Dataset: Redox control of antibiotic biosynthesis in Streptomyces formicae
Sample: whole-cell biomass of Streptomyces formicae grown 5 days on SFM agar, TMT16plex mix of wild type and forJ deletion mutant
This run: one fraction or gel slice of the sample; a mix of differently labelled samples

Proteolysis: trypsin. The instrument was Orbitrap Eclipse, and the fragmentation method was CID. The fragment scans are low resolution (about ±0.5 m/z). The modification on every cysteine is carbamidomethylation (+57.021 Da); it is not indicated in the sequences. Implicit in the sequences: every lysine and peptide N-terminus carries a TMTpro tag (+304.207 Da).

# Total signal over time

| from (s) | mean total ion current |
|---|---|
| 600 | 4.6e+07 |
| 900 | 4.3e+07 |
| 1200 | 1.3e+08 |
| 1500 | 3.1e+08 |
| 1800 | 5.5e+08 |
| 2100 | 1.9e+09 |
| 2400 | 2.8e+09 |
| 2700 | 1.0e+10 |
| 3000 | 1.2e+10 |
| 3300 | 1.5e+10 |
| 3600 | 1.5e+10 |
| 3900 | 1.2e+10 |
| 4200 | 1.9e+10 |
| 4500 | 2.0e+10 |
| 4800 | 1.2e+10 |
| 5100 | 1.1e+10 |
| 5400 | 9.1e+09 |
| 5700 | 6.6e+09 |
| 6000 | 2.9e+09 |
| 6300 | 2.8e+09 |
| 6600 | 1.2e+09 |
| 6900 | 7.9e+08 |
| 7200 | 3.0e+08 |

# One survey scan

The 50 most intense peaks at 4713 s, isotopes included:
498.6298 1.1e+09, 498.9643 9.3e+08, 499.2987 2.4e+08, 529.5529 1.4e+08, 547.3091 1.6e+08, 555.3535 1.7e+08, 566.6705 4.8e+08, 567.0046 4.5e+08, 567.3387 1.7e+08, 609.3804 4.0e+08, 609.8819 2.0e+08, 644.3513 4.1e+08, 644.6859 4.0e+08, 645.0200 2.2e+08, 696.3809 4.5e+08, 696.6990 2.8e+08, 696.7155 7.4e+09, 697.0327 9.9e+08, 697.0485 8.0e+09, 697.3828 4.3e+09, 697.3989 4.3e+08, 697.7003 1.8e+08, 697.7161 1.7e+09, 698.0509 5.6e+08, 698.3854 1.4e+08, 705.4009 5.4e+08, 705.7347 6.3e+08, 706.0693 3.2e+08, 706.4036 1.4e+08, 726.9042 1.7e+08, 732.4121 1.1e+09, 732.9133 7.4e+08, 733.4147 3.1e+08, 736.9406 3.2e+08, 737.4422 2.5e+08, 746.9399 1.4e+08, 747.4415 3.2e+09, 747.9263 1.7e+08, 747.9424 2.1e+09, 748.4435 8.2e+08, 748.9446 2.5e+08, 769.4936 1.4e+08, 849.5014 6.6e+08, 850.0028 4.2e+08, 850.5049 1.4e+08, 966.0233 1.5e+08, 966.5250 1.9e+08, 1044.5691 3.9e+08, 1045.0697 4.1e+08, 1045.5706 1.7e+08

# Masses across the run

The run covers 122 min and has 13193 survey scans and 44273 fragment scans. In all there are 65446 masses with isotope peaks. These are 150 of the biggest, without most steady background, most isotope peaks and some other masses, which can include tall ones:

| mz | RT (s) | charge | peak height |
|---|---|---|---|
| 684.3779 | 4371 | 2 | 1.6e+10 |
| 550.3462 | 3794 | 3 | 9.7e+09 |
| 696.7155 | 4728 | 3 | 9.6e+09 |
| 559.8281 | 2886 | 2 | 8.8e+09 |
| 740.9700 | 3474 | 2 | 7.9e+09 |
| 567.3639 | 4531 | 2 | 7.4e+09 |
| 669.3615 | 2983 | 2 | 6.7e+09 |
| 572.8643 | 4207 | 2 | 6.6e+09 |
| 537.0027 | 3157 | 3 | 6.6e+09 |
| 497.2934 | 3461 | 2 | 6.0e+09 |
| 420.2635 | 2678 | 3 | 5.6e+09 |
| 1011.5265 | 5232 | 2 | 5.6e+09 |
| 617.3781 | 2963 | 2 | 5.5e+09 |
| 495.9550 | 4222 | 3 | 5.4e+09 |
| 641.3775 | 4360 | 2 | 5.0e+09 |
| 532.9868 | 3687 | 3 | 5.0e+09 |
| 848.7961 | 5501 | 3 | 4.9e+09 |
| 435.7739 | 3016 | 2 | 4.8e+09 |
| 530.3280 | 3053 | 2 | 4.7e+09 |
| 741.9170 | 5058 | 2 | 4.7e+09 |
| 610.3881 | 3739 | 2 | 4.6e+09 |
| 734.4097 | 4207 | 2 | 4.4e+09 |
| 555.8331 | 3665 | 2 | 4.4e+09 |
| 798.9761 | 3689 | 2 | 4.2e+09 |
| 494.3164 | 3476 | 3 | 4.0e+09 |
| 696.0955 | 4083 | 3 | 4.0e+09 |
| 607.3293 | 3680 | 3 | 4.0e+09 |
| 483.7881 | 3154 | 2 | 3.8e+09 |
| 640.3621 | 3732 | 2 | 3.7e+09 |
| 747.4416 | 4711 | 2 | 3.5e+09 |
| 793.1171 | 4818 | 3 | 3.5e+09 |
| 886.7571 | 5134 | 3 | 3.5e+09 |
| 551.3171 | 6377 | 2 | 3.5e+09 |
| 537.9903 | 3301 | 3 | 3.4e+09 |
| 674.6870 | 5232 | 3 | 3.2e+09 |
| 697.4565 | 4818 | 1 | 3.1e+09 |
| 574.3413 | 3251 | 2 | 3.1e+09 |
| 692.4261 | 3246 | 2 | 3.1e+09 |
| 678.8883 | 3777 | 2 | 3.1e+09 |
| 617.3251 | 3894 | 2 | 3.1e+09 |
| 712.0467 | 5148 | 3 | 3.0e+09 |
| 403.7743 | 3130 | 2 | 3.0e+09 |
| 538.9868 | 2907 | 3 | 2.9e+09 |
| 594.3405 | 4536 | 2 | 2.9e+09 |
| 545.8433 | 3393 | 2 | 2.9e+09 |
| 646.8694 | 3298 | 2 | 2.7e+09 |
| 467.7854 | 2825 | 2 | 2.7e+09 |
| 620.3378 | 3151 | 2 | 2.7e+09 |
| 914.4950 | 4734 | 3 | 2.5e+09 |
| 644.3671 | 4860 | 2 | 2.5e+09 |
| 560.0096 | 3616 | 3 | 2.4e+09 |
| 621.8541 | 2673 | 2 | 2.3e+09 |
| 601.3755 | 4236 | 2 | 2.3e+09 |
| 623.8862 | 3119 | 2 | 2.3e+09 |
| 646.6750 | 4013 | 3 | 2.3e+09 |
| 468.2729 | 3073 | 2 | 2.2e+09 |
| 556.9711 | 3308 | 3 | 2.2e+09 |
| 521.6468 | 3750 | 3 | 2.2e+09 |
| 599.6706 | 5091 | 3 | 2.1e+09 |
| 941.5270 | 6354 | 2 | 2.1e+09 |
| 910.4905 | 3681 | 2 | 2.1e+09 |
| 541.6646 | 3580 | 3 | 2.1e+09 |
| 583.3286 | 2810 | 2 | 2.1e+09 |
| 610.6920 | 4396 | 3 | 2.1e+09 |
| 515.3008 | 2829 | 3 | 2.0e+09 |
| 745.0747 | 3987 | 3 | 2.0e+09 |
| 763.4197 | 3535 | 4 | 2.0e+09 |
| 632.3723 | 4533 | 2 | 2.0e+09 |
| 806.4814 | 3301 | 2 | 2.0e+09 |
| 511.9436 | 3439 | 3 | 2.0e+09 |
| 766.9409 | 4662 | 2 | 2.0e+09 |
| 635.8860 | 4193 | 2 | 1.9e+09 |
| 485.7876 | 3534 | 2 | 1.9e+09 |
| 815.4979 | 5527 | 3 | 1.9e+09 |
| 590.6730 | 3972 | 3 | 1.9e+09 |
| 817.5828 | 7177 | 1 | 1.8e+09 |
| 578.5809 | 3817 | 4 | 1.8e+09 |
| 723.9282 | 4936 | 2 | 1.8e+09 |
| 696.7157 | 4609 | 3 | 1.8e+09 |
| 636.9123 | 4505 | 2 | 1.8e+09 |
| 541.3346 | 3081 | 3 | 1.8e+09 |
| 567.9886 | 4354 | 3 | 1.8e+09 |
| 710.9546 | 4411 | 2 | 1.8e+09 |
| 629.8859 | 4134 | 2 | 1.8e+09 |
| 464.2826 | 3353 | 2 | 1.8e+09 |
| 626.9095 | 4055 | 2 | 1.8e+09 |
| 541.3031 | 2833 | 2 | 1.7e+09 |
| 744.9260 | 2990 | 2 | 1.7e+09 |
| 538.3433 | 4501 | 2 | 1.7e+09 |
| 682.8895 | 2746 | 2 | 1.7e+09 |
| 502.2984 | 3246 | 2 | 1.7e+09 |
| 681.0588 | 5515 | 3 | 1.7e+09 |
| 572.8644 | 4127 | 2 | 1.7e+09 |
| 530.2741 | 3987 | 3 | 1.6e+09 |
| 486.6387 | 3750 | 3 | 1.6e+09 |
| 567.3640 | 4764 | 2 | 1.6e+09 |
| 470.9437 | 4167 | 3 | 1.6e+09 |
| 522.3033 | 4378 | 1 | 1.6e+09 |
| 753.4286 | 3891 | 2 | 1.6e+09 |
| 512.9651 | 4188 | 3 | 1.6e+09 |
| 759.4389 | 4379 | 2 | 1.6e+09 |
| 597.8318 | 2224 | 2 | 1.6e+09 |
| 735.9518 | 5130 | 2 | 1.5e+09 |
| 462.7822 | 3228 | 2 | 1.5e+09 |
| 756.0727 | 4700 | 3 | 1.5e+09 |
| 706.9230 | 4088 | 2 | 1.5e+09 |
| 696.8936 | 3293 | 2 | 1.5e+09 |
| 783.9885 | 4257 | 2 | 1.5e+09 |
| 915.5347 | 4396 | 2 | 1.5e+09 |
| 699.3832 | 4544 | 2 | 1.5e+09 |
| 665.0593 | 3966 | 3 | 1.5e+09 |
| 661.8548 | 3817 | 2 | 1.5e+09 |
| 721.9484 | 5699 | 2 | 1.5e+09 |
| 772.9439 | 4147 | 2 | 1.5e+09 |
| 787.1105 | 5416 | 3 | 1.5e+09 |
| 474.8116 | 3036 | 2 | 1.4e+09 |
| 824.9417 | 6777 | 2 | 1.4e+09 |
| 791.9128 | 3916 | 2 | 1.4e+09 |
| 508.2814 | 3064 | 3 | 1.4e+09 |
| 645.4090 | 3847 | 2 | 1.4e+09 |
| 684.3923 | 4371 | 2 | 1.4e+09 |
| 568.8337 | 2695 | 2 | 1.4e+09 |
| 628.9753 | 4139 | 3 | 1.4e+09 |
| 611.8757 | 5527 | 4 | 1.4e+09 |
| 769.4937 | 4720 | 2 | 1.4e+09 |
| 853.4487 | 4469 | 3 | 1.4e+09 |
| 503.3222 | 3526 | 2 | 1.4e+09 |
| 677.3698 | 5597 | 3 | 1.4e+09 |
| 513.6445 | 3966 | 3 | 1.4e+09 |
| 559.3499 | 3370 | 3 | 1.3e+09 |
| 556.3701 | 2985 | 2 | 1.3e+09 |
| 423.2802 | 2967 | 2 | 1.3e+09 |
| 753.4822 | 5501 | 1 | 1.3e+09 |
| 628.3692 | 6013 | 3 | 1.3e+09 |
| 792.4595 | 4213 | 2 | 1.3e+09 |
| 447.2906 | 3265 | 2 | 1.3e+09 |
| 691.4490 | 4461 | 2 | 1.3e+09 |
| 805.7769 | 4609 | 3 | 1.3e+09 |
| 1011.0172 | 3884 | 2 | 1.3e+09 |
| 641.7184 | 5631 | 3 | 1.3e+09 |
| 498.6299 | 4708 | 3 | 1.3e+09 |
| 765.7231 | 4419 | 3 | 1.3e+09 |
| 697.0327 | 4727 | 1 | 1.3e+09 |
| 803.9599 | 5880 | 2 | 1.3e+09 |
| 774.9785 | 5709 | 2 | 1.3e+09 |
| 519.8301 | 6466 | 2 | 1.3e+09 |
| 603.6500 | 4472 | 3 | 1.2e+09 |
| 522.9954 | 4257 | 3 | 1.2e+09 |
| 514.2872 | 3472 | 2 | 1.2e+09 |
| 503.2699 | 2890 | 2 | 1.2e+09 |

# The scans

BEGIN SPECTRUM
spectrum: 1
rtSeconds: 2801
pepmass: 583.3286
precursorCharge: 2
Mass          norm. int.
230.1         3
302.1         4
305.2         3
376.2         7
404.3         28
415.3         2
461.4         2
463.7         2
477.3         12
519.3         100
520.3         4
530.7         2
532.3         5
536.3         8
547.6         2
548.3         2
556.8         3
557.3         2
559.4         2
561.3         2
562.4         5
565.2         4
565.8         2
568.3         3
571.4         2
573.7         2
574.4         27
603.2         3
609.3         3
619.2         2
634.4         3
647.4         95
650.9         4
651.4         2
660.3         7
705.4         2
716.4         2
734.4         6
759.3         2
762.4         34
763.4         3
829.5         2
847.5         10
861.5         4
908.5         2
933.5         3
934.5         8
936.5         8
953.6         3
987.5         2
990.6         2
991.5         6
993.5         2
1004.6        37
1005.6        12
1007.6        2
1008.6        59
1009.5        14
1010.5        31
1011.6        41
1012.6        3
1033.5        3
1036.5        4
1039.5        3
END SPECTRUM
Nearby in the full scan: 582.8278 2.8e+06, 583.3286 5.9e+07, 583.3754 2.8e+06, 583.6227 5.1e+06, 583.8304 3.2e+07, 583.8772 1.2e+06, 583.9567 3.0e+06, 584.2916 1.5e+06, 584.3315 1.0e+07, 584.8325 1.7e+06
Matched peaks: y5 = 519.3, y6 +D = 634.4, y7 +A = 705.4, y8 +G = 762.4, b1 +V = 404.3, b2 +G = 461.4, b3 +A = 532.3, b4 +D = 647.4, b5 +S = 734.4, b6 +L = 847.5, b7 +S = 934.5, b8 +G = 991.5, y3-NH3 = 302.1, b5-H2O = 716.4, b6-H2O = 829.5, a1 = 376.2, precursor-H2O^2 = 574.4, y5 M+1 = 520.3, y8 M+1 = 763.4
Proposed peptide: VGADSLSGR 0.99
Protein: DUF4097 domain-containing protein (KY5_2565, A0A291Q7X3)

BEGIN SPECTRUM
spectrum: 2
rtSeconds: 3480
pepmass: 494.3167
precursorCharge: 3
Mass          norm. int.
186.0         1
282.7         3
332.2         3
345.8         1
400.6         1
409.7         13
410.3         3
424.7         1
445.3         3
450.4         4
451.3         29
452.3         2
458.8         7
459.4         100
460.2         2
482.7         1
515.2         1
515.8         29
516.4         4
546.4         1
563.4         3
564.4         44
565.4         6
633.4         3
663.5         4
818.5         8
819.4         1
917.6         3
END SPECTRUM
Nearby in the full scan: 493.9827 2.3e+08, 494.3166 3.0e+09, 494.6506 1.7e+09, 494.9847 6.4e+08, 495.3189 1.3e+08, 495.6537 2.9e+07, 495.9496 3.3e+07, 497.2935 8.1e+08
Matched peaks: y1 +K = 451.3, y2 +I = 564.4, y2^2 = 282.7, y3 +V = 663.5, y3^2 = 332.2, b4 = 633.4, b6 +GQ = 818.5, b6^2 = 409.7, b7 +V = 917.6, b7^2 = 459.4, b8^2 +I = 515.8, b7-H2O^2 = 450.4, y1 M+1 = 452.3, y2 M+1 = 565.4, b6 M+1 = 819.4
Proposed peptide: TVGAGQVIK 0.99
Protein: Elongation factor Tu (tuf, A0A291QDM5)

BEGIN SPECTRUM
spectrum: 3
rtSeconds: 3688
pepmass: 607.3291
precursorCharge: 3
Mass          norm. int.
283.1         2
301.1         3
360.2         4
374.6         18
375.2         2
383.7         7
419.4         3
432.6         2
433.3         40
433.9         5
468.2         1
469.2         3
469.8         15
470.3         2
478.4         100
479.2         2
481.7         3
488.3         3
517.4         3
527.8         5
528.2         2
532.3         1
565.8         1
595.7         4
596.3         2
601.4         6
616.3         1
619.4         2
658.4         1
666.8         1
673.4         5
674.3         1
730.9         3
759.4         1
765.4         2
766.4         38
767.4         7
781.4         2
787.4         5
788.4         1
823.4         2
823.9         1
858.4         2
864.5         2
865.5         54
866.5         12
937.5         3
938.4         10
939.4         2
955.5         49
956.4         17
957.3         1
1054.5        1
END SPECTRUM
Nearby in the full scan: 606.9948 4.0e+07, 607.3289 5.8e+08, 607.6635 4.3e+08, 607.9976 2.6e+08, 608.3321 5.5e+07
Matched peaks: y3 +GQR = 360.2, y4 +Q = 488.3, y6 +GQ = 673.4, y7 +N = 787.4, y9 +PA = 955.5, y9^2 = 478.4, y10^2 +V = 527.8, b1 +N = 419.4, b3 +IS = 619.4, b4 +F = 766.4, b5 +V = 865.5, b5^2 = 433.3, b7^2 +PA = 517.4, b11^2 = 730.9, y9-NH3 = 938.4, y6 M+1 = 674.3, b4 M+1 = 767.4, y7 M+1 = 788.4, b5 M+1 = 866.5, y9-NH3 M+1 = 939.4, y9 M+1 = 956.4
Proposed peptide: NISFVPANGQQGQR 0.99
Protein: Uncharacterized protein (KY5_6406c, A0A291QIV9)

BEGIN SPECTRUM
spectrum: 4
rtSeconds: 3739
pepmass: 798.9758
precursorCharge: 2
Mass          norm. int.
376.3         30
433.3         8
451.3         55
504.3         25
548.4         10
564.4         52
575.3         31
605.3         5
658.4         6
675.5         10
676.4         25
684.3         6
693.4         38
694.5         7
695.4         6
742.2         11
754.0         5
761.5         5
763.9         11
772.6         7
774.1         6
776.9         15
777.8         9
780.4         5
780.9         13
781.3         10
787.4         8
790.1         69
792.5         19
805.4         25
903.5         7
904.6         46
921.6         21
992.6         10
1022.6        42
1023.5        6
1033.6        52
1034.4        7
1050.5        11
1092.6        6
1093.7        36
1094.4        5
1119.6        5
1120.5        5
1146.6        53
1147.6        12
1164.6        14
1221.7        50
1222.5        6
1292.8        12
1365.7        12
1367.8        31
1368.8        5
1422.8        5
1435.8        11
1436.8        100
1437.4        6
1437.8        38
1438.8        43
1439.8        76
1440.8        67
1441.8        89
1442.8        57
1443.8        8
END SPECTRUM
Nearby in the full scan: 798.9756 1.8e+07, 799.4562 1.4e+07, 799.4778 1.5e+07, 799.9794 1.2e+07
Matched peaks: y1 +K = 451.3, y2 +L = 564.4, y3 +E = 693.4, y4 +V = 792.5, y5 +E = 921.6, y6 +T = 1022.6, y7 +A = 1093.7, y8 +A = 1164.6, y9 +G = 1221.7, b1 +A = 376.3, b2 +G = 433.3, b3 +A = 504.3, b4 +A = 575.3, b5 +T = 676.4, b6 +E = 805.4, b7 +V = 904.6, b8 +E = 1033.6, b9 +L = 1146.6, y3-H2O = 675.5, y5-H2O = 903.5, b5-H2O = 658.4, b6-H2O = 787.4, precursor-H2O^2 = 790.1, y3 M+1 = 694.5, y6 M+1 = 1023.5, b8 M+1 = 1034.4, b9 M+1 = 1147.6, y9 M+1 = 1222.5
Proposed peptide: AGAATEVELK 0.99
Protein: Chaperonin GroEL (groEL, A0A291QB28)

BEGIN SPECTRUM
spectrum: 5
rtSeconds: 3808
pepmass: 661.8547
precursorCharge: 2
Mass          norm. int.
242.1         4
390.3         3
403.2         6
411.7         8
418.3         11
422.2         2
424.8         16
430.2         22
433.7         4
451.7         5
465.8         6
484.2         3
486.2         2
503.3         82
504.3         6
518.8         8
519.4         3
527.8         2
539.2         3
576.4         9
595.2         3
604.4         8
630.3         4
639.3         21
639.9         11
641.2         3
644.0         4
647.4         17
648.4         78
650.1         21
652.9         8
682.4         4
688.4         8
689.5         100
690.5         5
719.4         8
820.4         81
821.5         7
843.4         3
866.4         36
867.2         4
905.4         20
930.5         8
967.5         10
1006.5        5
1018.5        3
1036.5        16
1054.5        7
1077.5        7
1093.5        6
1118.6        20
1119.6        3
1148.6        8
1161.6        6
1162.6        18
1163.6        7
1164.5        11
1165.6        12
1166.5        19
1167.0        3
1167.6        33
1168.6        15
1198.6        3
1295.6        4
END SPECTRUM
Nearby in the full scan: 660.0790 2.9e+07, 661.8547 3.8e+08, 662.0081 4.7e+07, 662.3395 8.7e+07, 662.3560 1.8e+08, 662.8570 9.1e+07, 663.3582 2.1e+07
Matched peaks: y4 = 503.3, y6 +TD = 719.4, y7^2 +E = 424.8, y8 +G = 905.4, b1 +L = 418.3, b3 +GE = 604.4, b5 +TD = 820.4, b6 +W = 1006.5, b7 +A = 1077.5, b8 +A = 1148.6, y4-NH3 = 486.2, a1 = 390.3, a3 = 576.4, precursor-H2O^2 = 652.9, y4 M+1 = 504.3, b5 M+1 = 821.5
Proposed peptide: LGETDWAAR 0.99
Protein: Xaa-Pro dipeptidyl-peptidase C-terminal domain-containing protein (KY5_7108, A0A291QKT7)

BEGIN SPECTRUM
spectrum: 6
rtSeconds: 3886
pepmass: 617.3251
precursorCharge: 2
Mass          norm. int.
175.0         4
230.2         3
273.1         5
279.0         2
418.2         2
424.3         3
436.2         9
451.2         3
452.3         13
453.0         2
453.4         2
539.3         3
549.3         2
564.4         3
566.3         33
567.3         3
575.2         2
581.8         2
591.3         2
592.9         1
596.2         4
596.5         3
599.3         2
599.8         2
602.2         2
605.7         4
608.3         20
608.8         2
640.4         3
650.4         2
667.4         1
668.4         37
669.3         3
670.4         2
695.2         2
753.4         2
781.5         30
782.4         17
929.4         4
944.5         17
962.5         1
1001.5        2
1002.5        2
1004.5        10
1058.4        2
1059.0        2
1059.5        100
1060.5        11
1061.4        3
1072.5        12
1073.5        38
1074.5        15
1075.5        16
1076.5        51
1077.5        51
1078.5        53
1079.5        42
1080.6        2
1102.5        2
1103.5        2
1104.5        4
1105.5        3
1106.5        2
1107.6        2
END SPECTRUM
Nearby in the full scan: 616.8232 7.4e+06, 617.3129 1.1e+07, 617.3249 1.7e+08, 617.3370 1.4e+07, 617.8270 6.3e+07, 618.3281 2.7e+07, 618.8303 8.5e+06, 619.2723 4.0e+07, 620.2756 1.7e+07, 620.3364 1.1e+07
Matched peaks: y1 +R = 175.0, y4 +IYD = 566.3, y6 +SE = 782.4, b1 +F = 452.3, b2 +S = 539.3, b3 +E = 668.4, b4 +I = 781.5, b5 +Y = 944.5, b6 +D = 1059.5, y2-NH3 = 273.1, y3-NH3 = 436.2, a1 = 424.3, a3 = 640.4, precursor-H2O^2 = 608.3, y4 M+1 = 567.3, b3 M+1 = 669.3, b6 M+1 = 1060.5
Proposed peptide: FSEIYDR 0.90; or FSELYDR 0.10
These differ only by I and L, which have the same mass.
Protein: Proteasome subunit alpha (prcA, A0A291Q4N4)

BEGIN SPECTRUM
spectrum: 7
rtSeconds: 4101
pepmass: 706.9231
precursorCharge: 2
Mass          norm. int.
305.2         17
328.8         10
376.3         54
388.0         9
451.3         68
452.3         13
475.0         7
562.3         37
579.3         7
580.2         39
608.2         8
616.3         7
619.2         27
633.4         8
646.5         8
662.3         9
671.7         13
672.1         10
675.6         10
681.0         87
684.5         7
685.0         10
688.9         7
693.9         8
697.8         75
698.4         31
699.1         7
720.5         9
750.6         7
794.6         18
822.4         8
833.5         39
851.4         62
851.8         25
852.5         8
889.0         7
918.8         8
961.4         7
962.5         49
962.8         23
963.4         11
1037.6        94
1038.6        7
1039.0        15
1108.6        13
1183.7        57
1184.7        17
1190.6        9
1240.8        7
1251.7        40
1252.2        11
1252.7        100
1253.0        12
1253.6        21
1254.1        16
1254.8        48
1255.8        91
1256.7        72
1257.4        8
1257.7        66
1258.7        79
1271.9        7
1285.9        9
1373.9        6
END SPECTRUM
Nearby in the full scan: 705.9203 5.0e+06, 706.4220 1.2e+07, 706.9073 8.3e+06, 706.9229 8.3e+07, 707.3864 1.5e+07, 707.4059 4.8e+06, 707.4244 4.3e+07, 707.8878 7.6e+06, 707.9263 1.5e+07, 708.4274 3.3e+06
Matched peaks: y1 +K = 451.3, y2 +E = 580.2, y4 +TI = 794.6, y5 +G = 851.4, y6 +W = 1037.6, b1 +A = 376.3, b2 +W = 562.3, b3 +G = 619.2, b4 +T = 720.5, b5 +I = 833.5, b6 +E = 962.5, y3-H2O = 675.6, precursor-H2O^2 = 697.8, y1 M+1 = 452.3, y6 M+1 = 1038.6
Proposed peptide: AWGTIEK 0.99
Protein: Small ribosomal subunit protein bS1 (KY5_1952c, A0A291Q595)

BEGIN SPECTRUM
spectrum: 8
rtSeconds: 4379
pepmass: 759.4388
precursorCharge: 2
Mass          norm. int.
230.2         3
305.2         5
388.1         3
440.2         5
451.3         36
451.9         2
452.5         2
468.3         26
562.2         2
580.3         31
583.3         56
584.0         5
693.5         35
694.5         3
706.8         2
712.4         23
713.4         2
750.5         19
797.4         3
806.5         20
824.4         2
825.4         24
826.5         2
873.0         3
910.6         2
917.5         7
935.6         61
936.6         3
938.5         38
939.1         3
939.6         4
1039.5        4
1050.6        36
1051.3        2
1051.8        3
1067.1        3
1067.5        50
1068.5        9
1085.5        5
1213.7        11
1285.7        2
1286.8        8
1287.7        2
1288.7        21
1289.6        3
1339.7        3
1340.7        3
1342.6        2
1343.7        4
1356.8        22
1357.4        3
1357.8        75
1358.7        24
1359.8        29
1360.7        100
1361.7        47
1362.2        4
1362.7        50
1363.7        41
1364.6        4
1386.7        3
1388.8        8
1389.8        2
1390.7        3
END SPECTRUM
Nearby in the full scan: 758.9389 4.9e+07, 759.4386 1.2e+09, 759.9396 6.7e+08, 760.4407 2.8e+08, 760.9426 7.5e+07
Matched peaks: y1 +K = 451.3, y2 +E = 580.3, y3 +L = 693.5, y4 +L = 806.5, y5 +E = 935.6, y6 +D = 1050.6, b1 +Y = 468.3, b2 +D = 583.3, b3 +E = 712.4, b4 +L = 825.4, b5 +L = 938.5, b6 +E = 1067.5, y5-H2O = 917.5, a1 = 440.2, a4 = 797.4, precursor-H2O^2 = 750.5, y3 M+1 = 694.5, b3 M+1 = 713.4, b4 M+1 = 826.5, y5 M+1 = 936.6, b6 M+1 = 1068.5
Proposed peptide: YDELLEK 0.99
Protein: Large ribosomal subunit protein uL13 (rplM, A0A291QEI3)

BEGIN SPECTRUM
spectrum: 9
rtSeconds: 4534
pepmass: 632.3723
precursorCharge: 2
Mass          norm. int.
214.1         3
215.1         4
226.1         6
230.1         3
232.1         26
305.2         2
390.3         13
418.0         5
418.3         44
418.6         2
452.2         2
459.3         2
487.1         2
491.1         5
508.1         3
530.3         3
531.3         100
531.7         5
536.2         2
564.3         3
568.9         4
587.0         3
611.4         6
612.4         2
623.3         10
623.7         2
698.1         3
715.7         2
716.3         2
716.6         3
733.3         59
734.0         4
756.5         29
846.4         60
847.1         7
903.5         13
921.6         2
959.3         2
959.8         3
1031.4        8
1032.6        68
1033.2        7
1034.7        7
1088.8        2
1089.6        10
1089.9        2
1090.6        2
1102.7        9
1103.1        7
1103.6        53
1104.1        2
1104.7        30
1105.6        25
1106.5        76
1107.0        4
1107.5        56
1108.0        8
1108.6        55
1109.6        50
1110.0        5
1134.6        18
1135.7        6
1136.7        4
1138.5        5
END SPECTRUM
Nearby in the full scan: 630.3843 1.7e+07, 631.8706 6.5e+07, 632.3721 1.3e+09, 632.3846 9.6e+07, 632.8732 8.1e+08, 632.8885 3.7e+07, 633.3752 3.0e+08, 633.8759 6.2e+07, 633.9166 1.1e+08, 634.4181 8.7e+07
Matched peaks: y2 +GR = 232.1, y6 = 733.3, y7 +L = 846.4, b1 +L = 418.3, b2 +L = 531.3, b4 +PQ = 756.5, b5 +F = 903.5, b6 +E = 1032.6, b7 +G = 1089.6, y2-H2O = 214.1, y2-NH3 = 215.1, y4-NH3 = 491.1, y6-NH3 = 716.3, a1 = 390.3, precursor-H2O^2 = 623.3
Proposed peptide: LLPQFEGR 0.98
Protein: Polyribonucleotide nucleotidyltransferase (pnp, A0A291QHG1)

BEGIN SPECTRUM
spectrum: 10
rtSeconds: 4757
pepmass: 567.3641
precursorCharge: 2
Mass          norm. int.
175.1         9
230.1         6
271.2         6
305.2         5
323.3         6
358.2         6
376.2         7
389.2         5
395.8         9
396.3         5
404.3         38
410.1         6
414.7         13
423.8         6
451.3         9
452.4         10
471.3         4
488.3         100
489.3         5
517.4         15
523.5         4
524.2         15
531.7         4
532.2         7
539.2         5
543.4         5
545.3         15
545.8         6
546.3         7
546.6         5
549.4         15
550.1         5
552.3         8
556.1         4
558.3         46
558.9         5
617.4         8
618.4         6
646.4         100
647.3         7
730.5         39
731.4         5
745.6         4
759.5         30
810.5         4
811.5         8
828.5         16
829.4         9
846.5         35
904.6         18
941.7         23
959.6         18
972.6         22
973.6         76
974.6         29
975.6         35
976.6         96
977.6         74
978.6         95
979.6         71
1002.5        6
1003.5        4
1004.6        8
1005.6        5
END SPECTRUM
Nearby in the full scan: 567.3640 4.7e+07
Matched peaks: y1 +R = 175.1, y4 +LSL = 488.3, y5 +E = 617.4, y6 +L = 730.5, b1 +V = 404.3, b2 +L = 517.4, b3 +E = 646.4, b4 +L = 759.5, b5 +S = 846.5, b6 +L = 959.6, y2-NH3 = 271.2, y3-NH3 = 358.2, y4-NH3 = 471.3, b5-H2O = 828.5, b6-H2O = 941.7, a1 = 376.2, precursor-H2O^2 = 558.3, b3 M+1 = 647.3, y6 M+1 = 731.4, b5-H2O M+1 = 829.4
Proposed peptide: VLELSLR 0.99
Protein: ATP-dependent Clp protease, ATP-binding subunit ClpC (KY5_4488, A0A291QDC0)

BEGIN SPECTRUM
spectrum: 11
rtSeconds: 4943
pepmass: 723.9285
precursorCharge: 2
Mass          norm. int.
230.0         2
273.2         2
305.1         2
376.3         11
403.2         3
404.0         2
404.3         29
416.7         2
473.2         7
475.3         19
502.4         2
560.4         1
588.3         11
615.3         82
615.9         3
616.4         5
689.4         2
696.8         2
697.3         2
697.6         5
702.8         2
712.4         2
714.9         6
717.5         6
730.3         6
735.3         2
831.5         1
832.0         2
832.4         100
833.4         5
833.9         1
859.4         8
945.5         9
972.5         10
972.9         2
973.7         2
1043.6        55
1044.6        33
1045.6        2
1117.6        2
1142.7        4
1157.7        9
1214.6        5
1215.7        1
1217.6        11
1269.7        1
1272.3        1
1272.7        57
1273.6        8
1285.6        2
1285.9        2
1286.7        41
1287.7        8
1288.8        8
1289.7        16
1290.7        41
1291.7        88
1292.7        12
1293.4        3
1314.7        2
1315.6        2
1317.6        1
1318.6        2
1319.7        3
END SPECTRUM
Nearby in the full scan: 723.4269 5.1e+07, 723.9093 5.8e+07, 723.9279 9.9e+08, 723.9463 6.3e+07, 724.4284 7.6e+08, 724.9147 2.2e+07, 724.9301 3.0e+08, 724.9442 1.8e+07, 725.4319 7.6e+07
Matched peaks: y3 +IDR = 403.2, y5 +IV = 615.3, y6 +D = 730.3, y7 +E = 859.4, y8 +I = 972.5, y9 +A = 1043.6, b1 +V = 404.3, b2 +A = 475.3, b3 +I = 588.3, b4 +E = 717.5, b5 +D = 832.4, b6 +I = 945.5, b8 +VI = 1157.7, b9 +D = 1272.7, a1 = 376.3, a3 = 560.4, a4 = 689.4, precursor-H2O^2 = 714.9, b5 M+1 = 833.4, b9 M+1 = 1273.6
Proposed peptide: VAIEDIVIDR 0.99
Protein: Uncharacterized protein (KY5_6404c, A0A291QIL1)

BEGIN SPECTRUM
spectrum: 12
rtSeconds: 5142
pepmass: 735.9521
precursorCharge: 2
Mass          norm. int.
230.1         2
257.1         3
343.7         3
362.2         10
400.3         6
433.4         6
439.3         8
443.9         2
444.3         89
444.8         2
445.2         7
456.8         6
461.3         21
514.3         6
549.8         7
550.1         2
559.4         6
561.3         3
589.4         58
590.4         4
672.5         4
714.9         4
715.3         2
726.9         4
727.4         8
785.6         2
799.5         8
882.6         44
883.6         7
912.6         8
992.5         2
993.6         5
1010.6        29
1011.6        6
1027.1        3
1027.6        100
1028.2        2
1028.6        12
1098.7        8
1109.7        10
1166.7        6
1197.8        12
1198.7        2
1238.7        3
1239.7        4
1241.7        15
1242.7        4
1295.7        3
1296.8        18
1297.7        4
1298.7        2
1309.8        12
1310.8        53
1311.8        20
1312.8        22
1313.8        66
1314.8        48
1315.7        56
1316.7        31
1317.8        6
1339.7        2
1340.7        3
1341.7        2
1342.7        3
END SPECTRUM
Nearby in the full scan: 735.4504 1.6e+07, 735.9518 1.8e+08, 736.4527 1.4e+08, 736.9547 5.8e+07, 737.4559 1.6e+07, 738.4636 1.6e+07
Matched peaks: y4 = 444.3, y5 +D = 559.4, y6 +L = 672.5, y7 +L = 785.6, y8 +P = 882.6, y9 +Q = 1010.6, y10 +V = 1109.7, b1 +G = 362.2, b2 +V = 461.3, b3 +Q = 589.4, b5 +PL = 799.5, b6 +L = 912.6, b7 +D = 1027.6, b8 +A = 1098.7, b9 +V = 1197.8, b10 +V = 1296.8, y2-NH3 = 257.1, y9-H2O = 992.5, y9-NH3 = 993.6, a2 = 433.4, a3 = 561.3, b3 M+1 = 590.4, y8 M+1 = 883.6, y9 M+1 = 1011.6, b9 M+1 = 1198.7, b10 M+1 = 1297.7
Proposed peptide: GVQPLLDAVVR 0.99
Protein: Elongation factor G (fusA, A0A291QDD4)

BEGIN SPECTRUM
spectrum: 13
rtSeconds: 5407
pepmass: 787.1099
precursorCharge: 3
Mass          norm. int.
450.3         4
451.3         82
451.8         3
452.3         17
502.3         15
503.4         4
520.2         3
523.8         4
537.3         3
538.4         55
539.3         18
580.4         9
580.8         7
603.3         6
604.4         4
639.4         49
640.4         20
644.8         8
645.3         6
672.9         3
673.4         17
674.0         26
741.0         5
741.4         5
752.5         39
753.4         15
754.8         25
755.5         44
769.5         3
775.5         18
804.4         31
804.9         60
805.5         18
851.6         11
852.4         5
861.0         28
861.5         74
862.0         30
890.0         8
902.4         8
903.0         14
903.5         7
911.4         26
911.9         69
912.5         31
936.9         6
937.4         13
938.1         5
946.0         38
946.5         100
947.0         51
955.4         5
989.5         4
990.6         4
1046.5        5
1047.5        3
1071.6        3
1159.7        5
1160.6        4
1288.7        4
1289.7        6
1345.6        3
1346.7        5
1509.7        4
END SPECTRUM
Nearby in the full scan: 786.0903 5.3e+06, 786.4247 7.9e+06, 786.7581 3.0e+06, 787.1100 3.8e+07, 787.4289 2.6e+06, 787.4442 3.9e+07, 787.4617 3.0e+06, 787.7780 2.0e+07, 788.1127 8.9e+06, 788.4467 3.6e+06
Matched peaks: y1 +K = 451.3, y2 +S = 538.4, y3 +T = 639.4, y4 +I = 752.5, y5 +V = 851.6, y7 +GY = 1071.6, b6 = 989.5, b7 +G = 1046.5, b8 +L = 1159.7, b8^2 = 580.4, b9 +E = 1288.7, b9^2 = 644.8, b10 +G = 1345.6, b10^2 = 673.4, b11^2 +Y = 754.8, b12^2 +V = 804.9, b13^2 +I = 861.5, b14^2 +T = 911.9, y12-H2O^2 = 769.5, b14-H2O^2 = 902.4, b15-H2O^2 = 946.0, y2 M+1 = 539.3, y3 M+1 = 640.4, y4 M+1 = 753.4, y5 M+1 = 852.4, b7 M+1 = 1047.5, b8 M+1 = 1160.6
Proposed peptide: WIAENAGLEGYVITSK 0.99
Protein: Chaperonin GroEL (groEL, A0A291QDT9)

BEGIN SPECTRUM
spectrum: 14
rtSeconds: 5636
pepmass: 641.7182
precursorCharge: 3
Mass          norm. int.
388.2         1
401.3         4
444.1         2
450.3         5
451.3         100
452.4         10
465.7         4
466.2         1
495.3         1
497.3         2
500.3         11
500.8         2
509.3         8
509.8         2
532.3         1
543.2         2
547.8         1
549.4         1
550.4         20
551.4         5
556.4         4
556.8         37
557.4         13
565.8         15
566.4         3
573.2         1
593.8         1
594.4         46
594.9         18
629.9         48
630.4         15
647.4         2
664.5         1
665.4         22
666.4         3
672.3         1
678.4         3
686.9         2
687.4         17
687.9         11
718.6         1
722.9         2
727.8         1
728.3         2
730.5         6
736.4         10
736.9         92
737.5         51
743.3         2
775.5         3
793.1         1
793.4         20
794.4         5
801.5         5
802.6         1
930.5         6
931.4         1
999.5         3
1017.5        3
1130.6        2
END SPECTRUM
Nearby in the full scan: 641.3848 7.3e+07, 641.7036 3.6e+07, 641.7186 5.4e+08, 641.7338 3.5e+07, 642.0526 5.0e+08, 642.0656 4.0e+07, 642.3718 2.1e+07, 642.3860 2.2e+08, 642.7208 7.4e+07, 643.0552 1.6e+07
Matched peaks: y1 +K = 451.3, y2 +V = 550.4, y3 +D = 665.4, y4 +A = 736.4, y5 +G = 793.4, b4 = 730.5, b5 +A = 801.5, b6 +E = 930.5, b6^2 = 465.7, b7 +S = 1017.5, b7^2 = 509.3, b8 +L = 1130.6, b8^2 = 565.8, b9^2 +G = 594.4, b10^2 +A = 629.9, b11^2 +D = 687.4, b12^2 +V = 736.9, y5-H2O = 775.5, b7-H2O = 999.5, b7-H2O^2 = 500.3, b8-H2O^2 = 556.8, b11-H2O^2 = 678.4, y1 M+1 = 452.4, y2 M+1 = 551.4, y3 M+1 = 666.4, y5 M+1 = 794.4, b5 M+1 = 802.6, b6 M+1 = 931.4
Proposed peptide: IQALAESLGADVK 0.99
Protein: Desferrioxamine E transporter (KY5_2920, A0A291Q8Q3)

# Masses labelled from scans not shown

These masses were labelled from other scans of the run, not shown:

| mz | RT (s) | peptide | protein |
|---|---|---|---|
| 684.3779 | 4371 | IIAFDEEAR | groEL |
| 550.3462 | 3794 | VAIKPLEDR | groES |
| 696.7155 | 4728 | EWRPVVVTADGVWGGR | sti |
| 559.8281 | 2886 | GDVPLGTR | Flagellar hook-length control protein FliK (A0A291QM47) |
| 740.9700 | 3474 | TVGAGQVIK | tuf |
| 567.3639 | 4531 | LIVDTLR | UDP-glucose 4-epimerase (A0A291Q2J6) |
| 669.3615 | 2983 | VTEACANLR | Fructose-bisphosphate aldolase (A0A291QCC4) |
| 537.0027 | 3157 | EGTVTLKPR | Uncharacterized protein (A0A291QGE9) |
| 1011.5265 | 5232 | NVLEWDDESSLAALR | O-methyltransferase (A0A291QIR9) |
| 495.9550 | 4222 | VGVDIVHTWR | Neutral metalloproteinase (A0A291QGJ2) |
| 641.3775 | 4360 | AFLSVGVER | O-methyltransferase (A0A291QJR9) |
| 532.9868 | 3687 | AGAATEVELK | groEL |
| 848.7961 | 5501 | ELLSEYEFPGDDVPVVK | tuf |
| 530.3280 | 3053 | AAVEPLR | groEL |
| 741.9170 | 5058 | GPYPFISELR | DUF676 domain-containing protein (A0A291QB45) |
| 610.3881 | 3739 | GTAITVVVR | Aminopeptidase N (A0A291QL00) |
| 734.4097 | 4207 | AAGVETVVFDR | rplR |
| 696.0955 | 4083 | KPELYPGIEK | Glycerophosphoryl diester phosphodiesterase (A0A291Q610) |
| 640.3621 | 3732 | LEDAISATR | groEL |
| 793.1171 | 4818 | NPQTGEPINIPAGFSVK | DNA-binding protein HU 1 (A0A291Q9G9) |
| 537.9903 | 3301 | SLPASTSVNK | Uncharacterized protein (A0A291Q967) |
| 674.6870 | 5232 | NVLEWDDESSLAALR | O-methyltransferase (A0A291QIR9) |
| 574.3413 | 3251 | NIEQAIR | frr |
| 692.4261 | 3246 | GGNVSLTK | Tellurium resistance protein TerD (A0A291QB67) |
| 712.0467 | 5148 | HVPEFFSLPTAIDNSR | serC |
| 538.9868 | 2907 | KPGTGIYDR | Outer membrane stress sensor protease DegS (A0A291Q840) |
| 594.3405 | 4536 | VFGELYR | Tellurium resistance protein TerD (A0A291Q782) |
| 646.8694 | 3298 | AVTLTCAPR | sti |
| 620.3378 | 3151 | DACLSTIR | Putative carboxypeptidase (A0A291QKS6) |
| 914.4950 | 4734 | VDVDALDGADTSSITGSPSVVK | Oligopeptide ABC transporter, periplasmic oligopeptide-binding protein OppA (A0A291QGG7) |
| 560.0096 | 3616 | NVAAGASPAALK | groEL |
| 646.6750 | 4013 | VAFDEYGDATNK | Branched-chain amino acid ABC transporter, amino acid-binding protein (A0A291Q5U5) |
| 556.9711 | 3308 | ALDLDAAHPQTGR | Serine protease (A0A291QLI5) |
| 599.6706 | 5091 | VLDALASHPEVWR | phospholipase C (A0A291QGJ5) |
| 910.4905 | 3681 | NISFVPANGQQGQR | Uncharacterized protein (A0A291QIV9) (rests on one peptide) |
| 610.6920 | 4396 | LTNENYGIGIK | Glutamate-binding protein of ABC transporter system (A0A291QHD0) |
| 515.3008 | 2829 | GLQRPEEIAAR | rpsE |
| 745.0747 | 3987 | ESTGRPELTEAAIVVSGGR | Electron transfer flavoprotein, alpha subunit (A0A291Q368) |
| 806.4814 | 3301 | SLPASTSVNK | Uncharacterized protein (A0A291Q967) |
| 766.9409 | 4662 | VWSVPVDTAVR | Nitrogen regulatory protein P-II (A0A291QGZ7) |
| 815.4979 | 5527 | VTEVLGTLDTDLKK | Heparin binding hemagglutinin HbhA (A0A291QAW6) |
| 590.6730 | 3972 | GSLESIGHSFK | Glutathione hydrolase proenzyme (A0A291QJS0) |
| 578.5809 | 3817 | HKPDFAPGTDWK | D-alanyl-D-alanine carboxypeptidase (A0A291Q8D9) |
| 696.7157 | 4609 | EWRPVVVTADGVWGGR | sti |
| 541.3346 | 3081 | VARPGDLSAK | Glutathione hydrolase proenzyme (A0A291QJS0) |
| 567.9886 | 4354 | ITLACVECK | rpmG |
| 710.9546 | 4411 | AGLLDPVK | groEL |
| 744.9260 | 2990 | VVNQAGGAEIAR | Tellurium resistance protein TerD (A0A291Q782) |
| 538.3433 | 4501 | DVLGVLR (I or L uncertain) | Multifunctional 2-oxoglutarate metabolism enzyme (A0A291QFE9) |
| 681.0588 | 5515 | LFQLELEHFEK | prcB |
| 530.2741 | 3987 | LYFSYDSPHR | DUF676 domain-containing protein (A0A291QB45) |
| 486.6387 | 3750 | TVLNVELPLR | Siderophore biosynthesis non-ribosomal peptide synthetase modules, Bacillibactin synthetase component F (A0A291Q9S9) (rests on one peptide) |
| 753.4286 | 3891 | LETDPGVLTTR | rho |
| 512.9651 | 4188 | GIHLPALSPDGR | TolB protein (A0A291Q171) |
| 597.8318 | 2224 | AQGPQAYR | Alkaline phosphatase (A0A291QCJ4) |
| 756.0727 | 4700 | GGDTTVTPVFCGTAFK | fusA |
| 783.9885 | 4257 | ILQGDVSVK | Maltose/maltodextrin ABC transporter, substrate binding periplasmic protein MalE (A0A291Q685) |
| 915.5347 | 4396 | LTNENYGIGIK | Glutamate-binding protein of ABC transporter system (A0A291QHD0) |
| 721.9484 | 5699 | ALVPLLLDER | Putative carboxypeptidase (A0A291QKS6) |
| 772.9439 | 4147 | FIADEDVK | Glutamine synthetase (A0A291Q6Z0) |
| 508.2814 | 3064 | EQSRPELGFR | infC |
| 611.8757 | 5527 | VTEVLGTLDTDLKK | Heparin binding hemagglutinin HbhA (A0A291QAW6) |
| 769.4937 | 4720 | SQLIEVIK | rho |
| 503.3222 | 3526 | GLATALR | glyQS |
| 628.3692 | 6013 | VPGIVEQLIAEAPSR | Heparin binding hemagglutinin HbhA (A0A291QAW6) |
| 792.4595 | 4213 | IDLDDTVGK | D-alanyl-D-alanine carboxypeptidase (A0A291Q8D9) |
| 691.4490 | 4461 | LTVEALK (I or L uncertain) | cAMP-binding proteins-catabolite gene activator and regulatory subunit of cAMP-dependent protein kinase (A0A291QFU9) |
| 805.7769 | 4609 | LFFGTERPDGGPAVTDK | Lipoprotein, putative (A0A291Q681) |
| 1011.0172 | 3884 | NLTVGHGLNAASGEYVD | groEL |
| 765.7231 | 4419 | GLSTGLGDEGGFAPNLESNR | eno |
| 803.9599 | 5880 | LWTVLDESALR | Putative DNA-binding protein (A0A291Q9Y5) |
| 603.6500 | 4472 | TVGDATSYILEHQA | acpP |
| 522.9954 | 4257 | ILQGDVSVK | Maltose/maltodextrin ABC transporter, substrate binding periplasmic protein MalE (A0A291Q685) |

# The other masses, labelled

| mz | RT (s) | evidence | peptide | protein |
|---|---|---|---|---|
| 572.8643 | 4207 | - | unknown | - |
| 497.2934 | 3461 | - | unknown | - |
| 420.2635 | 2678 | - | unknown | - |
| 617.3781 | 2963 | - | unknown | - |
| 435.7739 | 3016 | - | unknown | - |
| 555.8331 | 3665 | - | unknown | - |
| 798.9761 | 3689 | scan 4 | AGAATEVELK | groEL |
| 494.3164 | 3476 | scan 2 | TVGAGQVIK | tuf |
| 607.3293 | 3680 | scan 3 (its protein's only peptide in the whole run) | NISFVPANGQQGQR | Uncharacterized protein (A0A291QIV9) (rests on one peptide) |
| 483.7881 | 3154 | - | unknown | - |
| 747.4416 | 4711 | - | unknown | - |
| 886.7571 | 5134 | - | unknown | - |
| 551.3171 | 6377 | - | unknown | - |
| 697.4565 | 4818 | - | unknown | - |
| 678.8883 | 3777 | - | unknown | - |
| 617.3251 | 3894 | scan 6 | FSEIYDR | prcA |
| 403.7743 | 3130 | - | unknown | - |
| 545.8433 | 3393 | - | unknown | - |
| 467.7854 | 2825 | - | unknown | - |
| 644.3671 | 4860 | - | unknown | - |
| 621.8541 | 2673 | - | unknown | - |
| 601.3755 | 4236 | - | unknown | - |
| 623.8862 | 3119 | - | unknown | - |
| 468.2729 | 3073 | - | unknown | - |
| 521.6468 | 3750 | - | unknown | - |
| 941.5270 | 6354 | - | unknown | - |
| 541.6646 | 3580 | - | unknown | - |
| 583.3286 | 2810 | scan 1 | VGADSLSGR | DUF4097 domain-containing protein (A0A291Q7X3) |
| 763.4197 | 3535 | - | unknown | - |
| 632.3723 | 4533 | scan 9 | LLPQFEGR | pnp |
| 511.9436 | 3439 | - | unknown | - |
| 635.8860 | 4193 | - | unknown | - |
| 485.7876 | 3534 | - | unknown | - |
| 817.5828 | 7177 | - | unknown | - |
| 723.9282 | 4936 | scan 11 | VAIEDIVIDR | Uncharacterized protein (A0A291QIL1) |
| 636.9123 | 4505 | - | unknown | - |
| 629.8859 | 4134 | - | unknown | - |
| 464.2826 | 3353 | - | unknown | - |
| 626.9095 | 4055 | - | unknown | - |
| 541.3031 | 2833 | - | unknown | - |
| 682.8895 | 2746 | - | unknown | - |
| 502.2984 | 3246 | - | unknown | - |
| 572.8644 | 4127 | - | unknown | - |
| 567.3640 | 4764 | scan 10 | VLELSLR | ATP-dependent Clp protease, ATP-binding subunit ClpC (A0A291QDC0) |
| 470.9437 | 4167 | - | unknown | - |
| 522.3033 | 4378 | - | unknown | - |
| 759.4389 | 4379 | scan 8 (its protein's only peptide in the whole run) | YDELLEK | rplM (rests on one peptide) |
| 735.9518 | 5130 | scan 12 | GVQPLLDAVVR | fusA |
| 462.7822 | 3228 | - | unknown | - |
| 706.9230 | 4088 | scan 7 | AWGTIEK | Small ribosomal subunit protein bS1 (A0A291Q595) |
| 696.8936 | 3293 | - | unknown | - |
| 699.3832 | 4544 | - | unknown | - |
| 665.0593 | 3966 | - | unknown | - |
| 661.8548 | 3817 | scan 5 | LGETDWAAR | Xaa-Pro dipeptidyl-peptidase C-terminal domain-containing protein (A0A291QKT7) |
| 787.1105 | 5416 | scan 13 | WIAENAGLEGYVITSK | groEL |
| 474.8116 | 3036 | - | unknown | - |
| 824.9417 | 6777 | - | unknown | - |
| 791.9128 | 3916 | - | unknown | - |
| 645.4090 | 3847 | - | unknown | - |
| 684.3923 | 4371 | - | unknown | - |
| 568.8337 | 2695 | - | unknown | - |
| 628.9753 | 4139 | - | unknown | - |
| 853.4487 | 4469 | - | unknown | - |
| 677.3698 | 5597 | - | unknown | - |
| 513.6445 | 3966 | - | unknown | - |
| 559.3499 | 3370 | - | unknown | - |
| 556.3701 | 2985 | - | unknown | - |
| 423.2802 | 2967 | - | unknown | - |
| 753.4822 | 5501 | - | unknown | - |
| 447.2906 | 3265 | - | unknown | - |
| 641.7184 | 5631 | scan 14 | IQALAESLGADVK | Desferrioxamine E transporter (A0A291Q8Q3) |
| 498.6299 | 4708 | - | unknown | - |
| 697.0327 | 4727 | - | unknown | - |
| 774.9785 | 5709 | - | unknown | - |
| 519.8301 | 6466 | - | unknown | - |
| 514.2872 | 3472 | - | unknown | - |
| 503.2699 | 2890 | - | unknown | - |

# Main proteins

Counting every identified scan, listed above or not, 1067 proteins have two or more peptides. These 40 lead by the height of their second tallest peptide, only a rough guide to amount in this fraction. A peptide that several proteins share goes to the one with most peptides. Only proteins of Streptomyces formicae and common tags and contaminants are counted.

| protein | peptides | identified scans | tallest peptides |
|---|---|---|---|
| Chaperonin GroEL (groEL, A0A291QB28) | 20 | 64 | 1.6e+10 5.0e+09 1.3e+09 |
| Elongation factor Tu (tuf, A0A291QDM5) | 20 | 86 | 7.9e+09 4.9e+09 7.0e+08 |
| Chaperonin GroEL (groEL, A0A291QDT9) | 30 | 166 | 1.2e+10 4.7e+09 3.7e+09 |
| Probable subtilase-type protease inhibitor (sti, A0A291Q0S2) | 10 | 90 | 9.6e+09 2.7e+09 8.5e+08 |
| Glutathione hydrolase proenzyme (KY5_6696, A0A291QJS0) | 14 | 28 | 1.9e+09 1.8e+09 1.2e+09 |
| Tellurium resistance protein TerD (KY5_2444c, A0A291Q782) | 13 | 33 | 2.9e+09 1.7e+09 4.0e+08 |
| DUF676 domain-containing protein (KY5_3666, A0A291QB45) | 12 | 38 | 4.7e+09 1.6e+09 6.7e+08 |
| Elongation factor G (fusA, A0A291QDD4) | 16 | 34 | 1.5e+09 1.5e+09 1.2e+08 |
| Putative carboxypeptidase (KY5_7109, A0A291QKS6) | 11 | 31 | 2.7e+09 1.5e+09 3.3e+08 |
| Transcription termination factor Rho (rho, A0A291QGB5) | 8 | 19 | 1.6e+09 1.4e+09 4.9e+07 |
| Heparin binding hemagglutinin HbhA (KY5_3754c, A0A291QAW6) | 7 | 39 | 1.9e+09 1.3e+09 4.1e+08 |
| D-alanyl-D-alanine carboxypeptidase (KY5_2768c, A0A291Q8D9) | 7 | 24 | 1.8e+09 1.3e+09 3.2e+08 |
| O-methyltransferase (KY5_6672c, A0A291QIR9) | 19 | 100 | 5.6e+09 1.2e+09 5.8e+08 |
| Alkaline phosphatase (KY5_4199c, A0A291QCJ4) | 23 | 58 | 1.6e+09 1.1e+09 9.2e+08 |
| phospholipase C (KY5_5660, A0A291QGJ5) | 12 | 31 | 2.1e+09 1.1e+09 2.8e+08 |
| Lipoprotein, putative (KY5_1926, A0A291Q681) | 3 | 14 | 1.3e+09 1.0e+09 9.9e+07 |
| Proteasome subunit beta (prcB, A0A291Q4S4) | 7 | 31 | 1.7e+09 9.8e+08 4.9e+08 |
| Flagellar hook-length control protein FliK (KY5_7610, A0A291QM47) | 14 | 51 | 8.8e+09 9.6e+08 8.6e+08 |
| Polyribonucleotide nucleotidyltransferase (pnp, A0A291QHG1) | 13 | 30 | 2.0e+09 9.5e+08 5.5e+08 |
| NAD-dependent glyceraldehyde-3-phosphate dehydrogenase (KY5_1871c, A0A291Q5A1) | 24 | 64 | 1.2e+09 9.4e+08 9.4e+08 |
| cAMP-binding proteins-catabolite gene activator and regulatory subunit of cAMP-dependent protein kinase (KY5_5379, A0A291QFU9) | 9 | 31 | 1.3e+09 9.3e+08 3.1e+08 |
| Co-chaperonin GroES (groES, A0A291QE72) | 12 | 26 | 9.7e+09 8.9e+08 1.6e+08 |
| S-adenosylmethionine synthase (metK, A0A291Q450) | 8 | 15 | 1.2e+09 8.5e+08 5.1e+07 |
| TolB protein (KY5_0227c, A0A291Q171) | 16 | 43 | 1.6e+09 8.4e+08 4.5e+08 |
| Oligopeptide ABC transporter, periplasmic oligopeptide-binding protein OppA (KY5_5630, A0A291QGG7) | 13 | 44 | 2.5e+09 7.7e+08 1.6e+08 |
| Neutral metalloproteinase (KY5_5586c, A0A291QGJ2) | 14 | 36 | 5.4e+09 7.3e+08 2.4e+08 |
| Small ribosomal subunit protein bS1 (KY5_1952c, A0A291Q595) | 16 | 24 | 1.5e+09 6.7e+08 2.1e+08 |
| Putative Adenosine kinase (KY5_2143c, A0A291Q602) | 4 | 13 | 7.2e+08 6.5e+08 2.9e+08 |
| Large ribosomal subunit protein uL1 (rplA, A0A291QDL4) | 6 | 13 | 8.2e+08 6.4e+08 3.0e+07 |
| Alkyl hydroperoxide reductase E (KY5_2445c, A0A291Q7J0) | 4 | 15 | 1.0e+09 6.3e+08 3.8e+08 |
| Peptidase S8/S53 domain-containing protein (KY5_5080, A0A291QEW0) | 31 | 52 | 9.9e+08 5.8e+08 4.1e+08 |
| non-specific serine/threonine protein kinase (KY5_2389c, A0A291Q7F2) | 15 | 45 | 8.0e+08 5.8e+08 5.0e+08 |
| Phosphate-binding protein (KY5_3809, A0A291QBG6) | 19 | 37 | 1.1e+09 5.8e+08 8.5e+07 |
| Catalase-peroxidase (katG, A0A291Q0V3) | 14 | 29 | 8.7e+08 5.8e+08 6.3e+07 |
| Desferrioxamine E transporter (KY5_2920, A0A291Q8Q3) | 4 | 12 | 1.3e+09 5.8e+08 4.3e+07 |
| ATP synthase subunit beta (atpD, A0A291QFM2) | 7 | 23 | 1.1e+09 5.7e+08 1.9e+08 |
| Glucose-6-phosphate 1-dehydrogenase (zwf, A0A291Q587) | 5 | 13 | 8.4e+08 5.5e+08 1.5e+08 |
| ATP synthase subunit alpha (atpA, A0A291QG55) | 16 | 28 | 6.9e+08 5.4e+08 1.2e+08 |
| Isocitrate dehydrogenase [NADP] (KY5_1371c, A0A291Q3V9) | 10 | 18 | 1.0e+09 5.4e+08 1.0e+08 |
| Uncharacterized protein (KY5_6405c, A0A291QIZ3) | 14 | 37 | 5.1e+08 5.0e+08 1.4e+08 |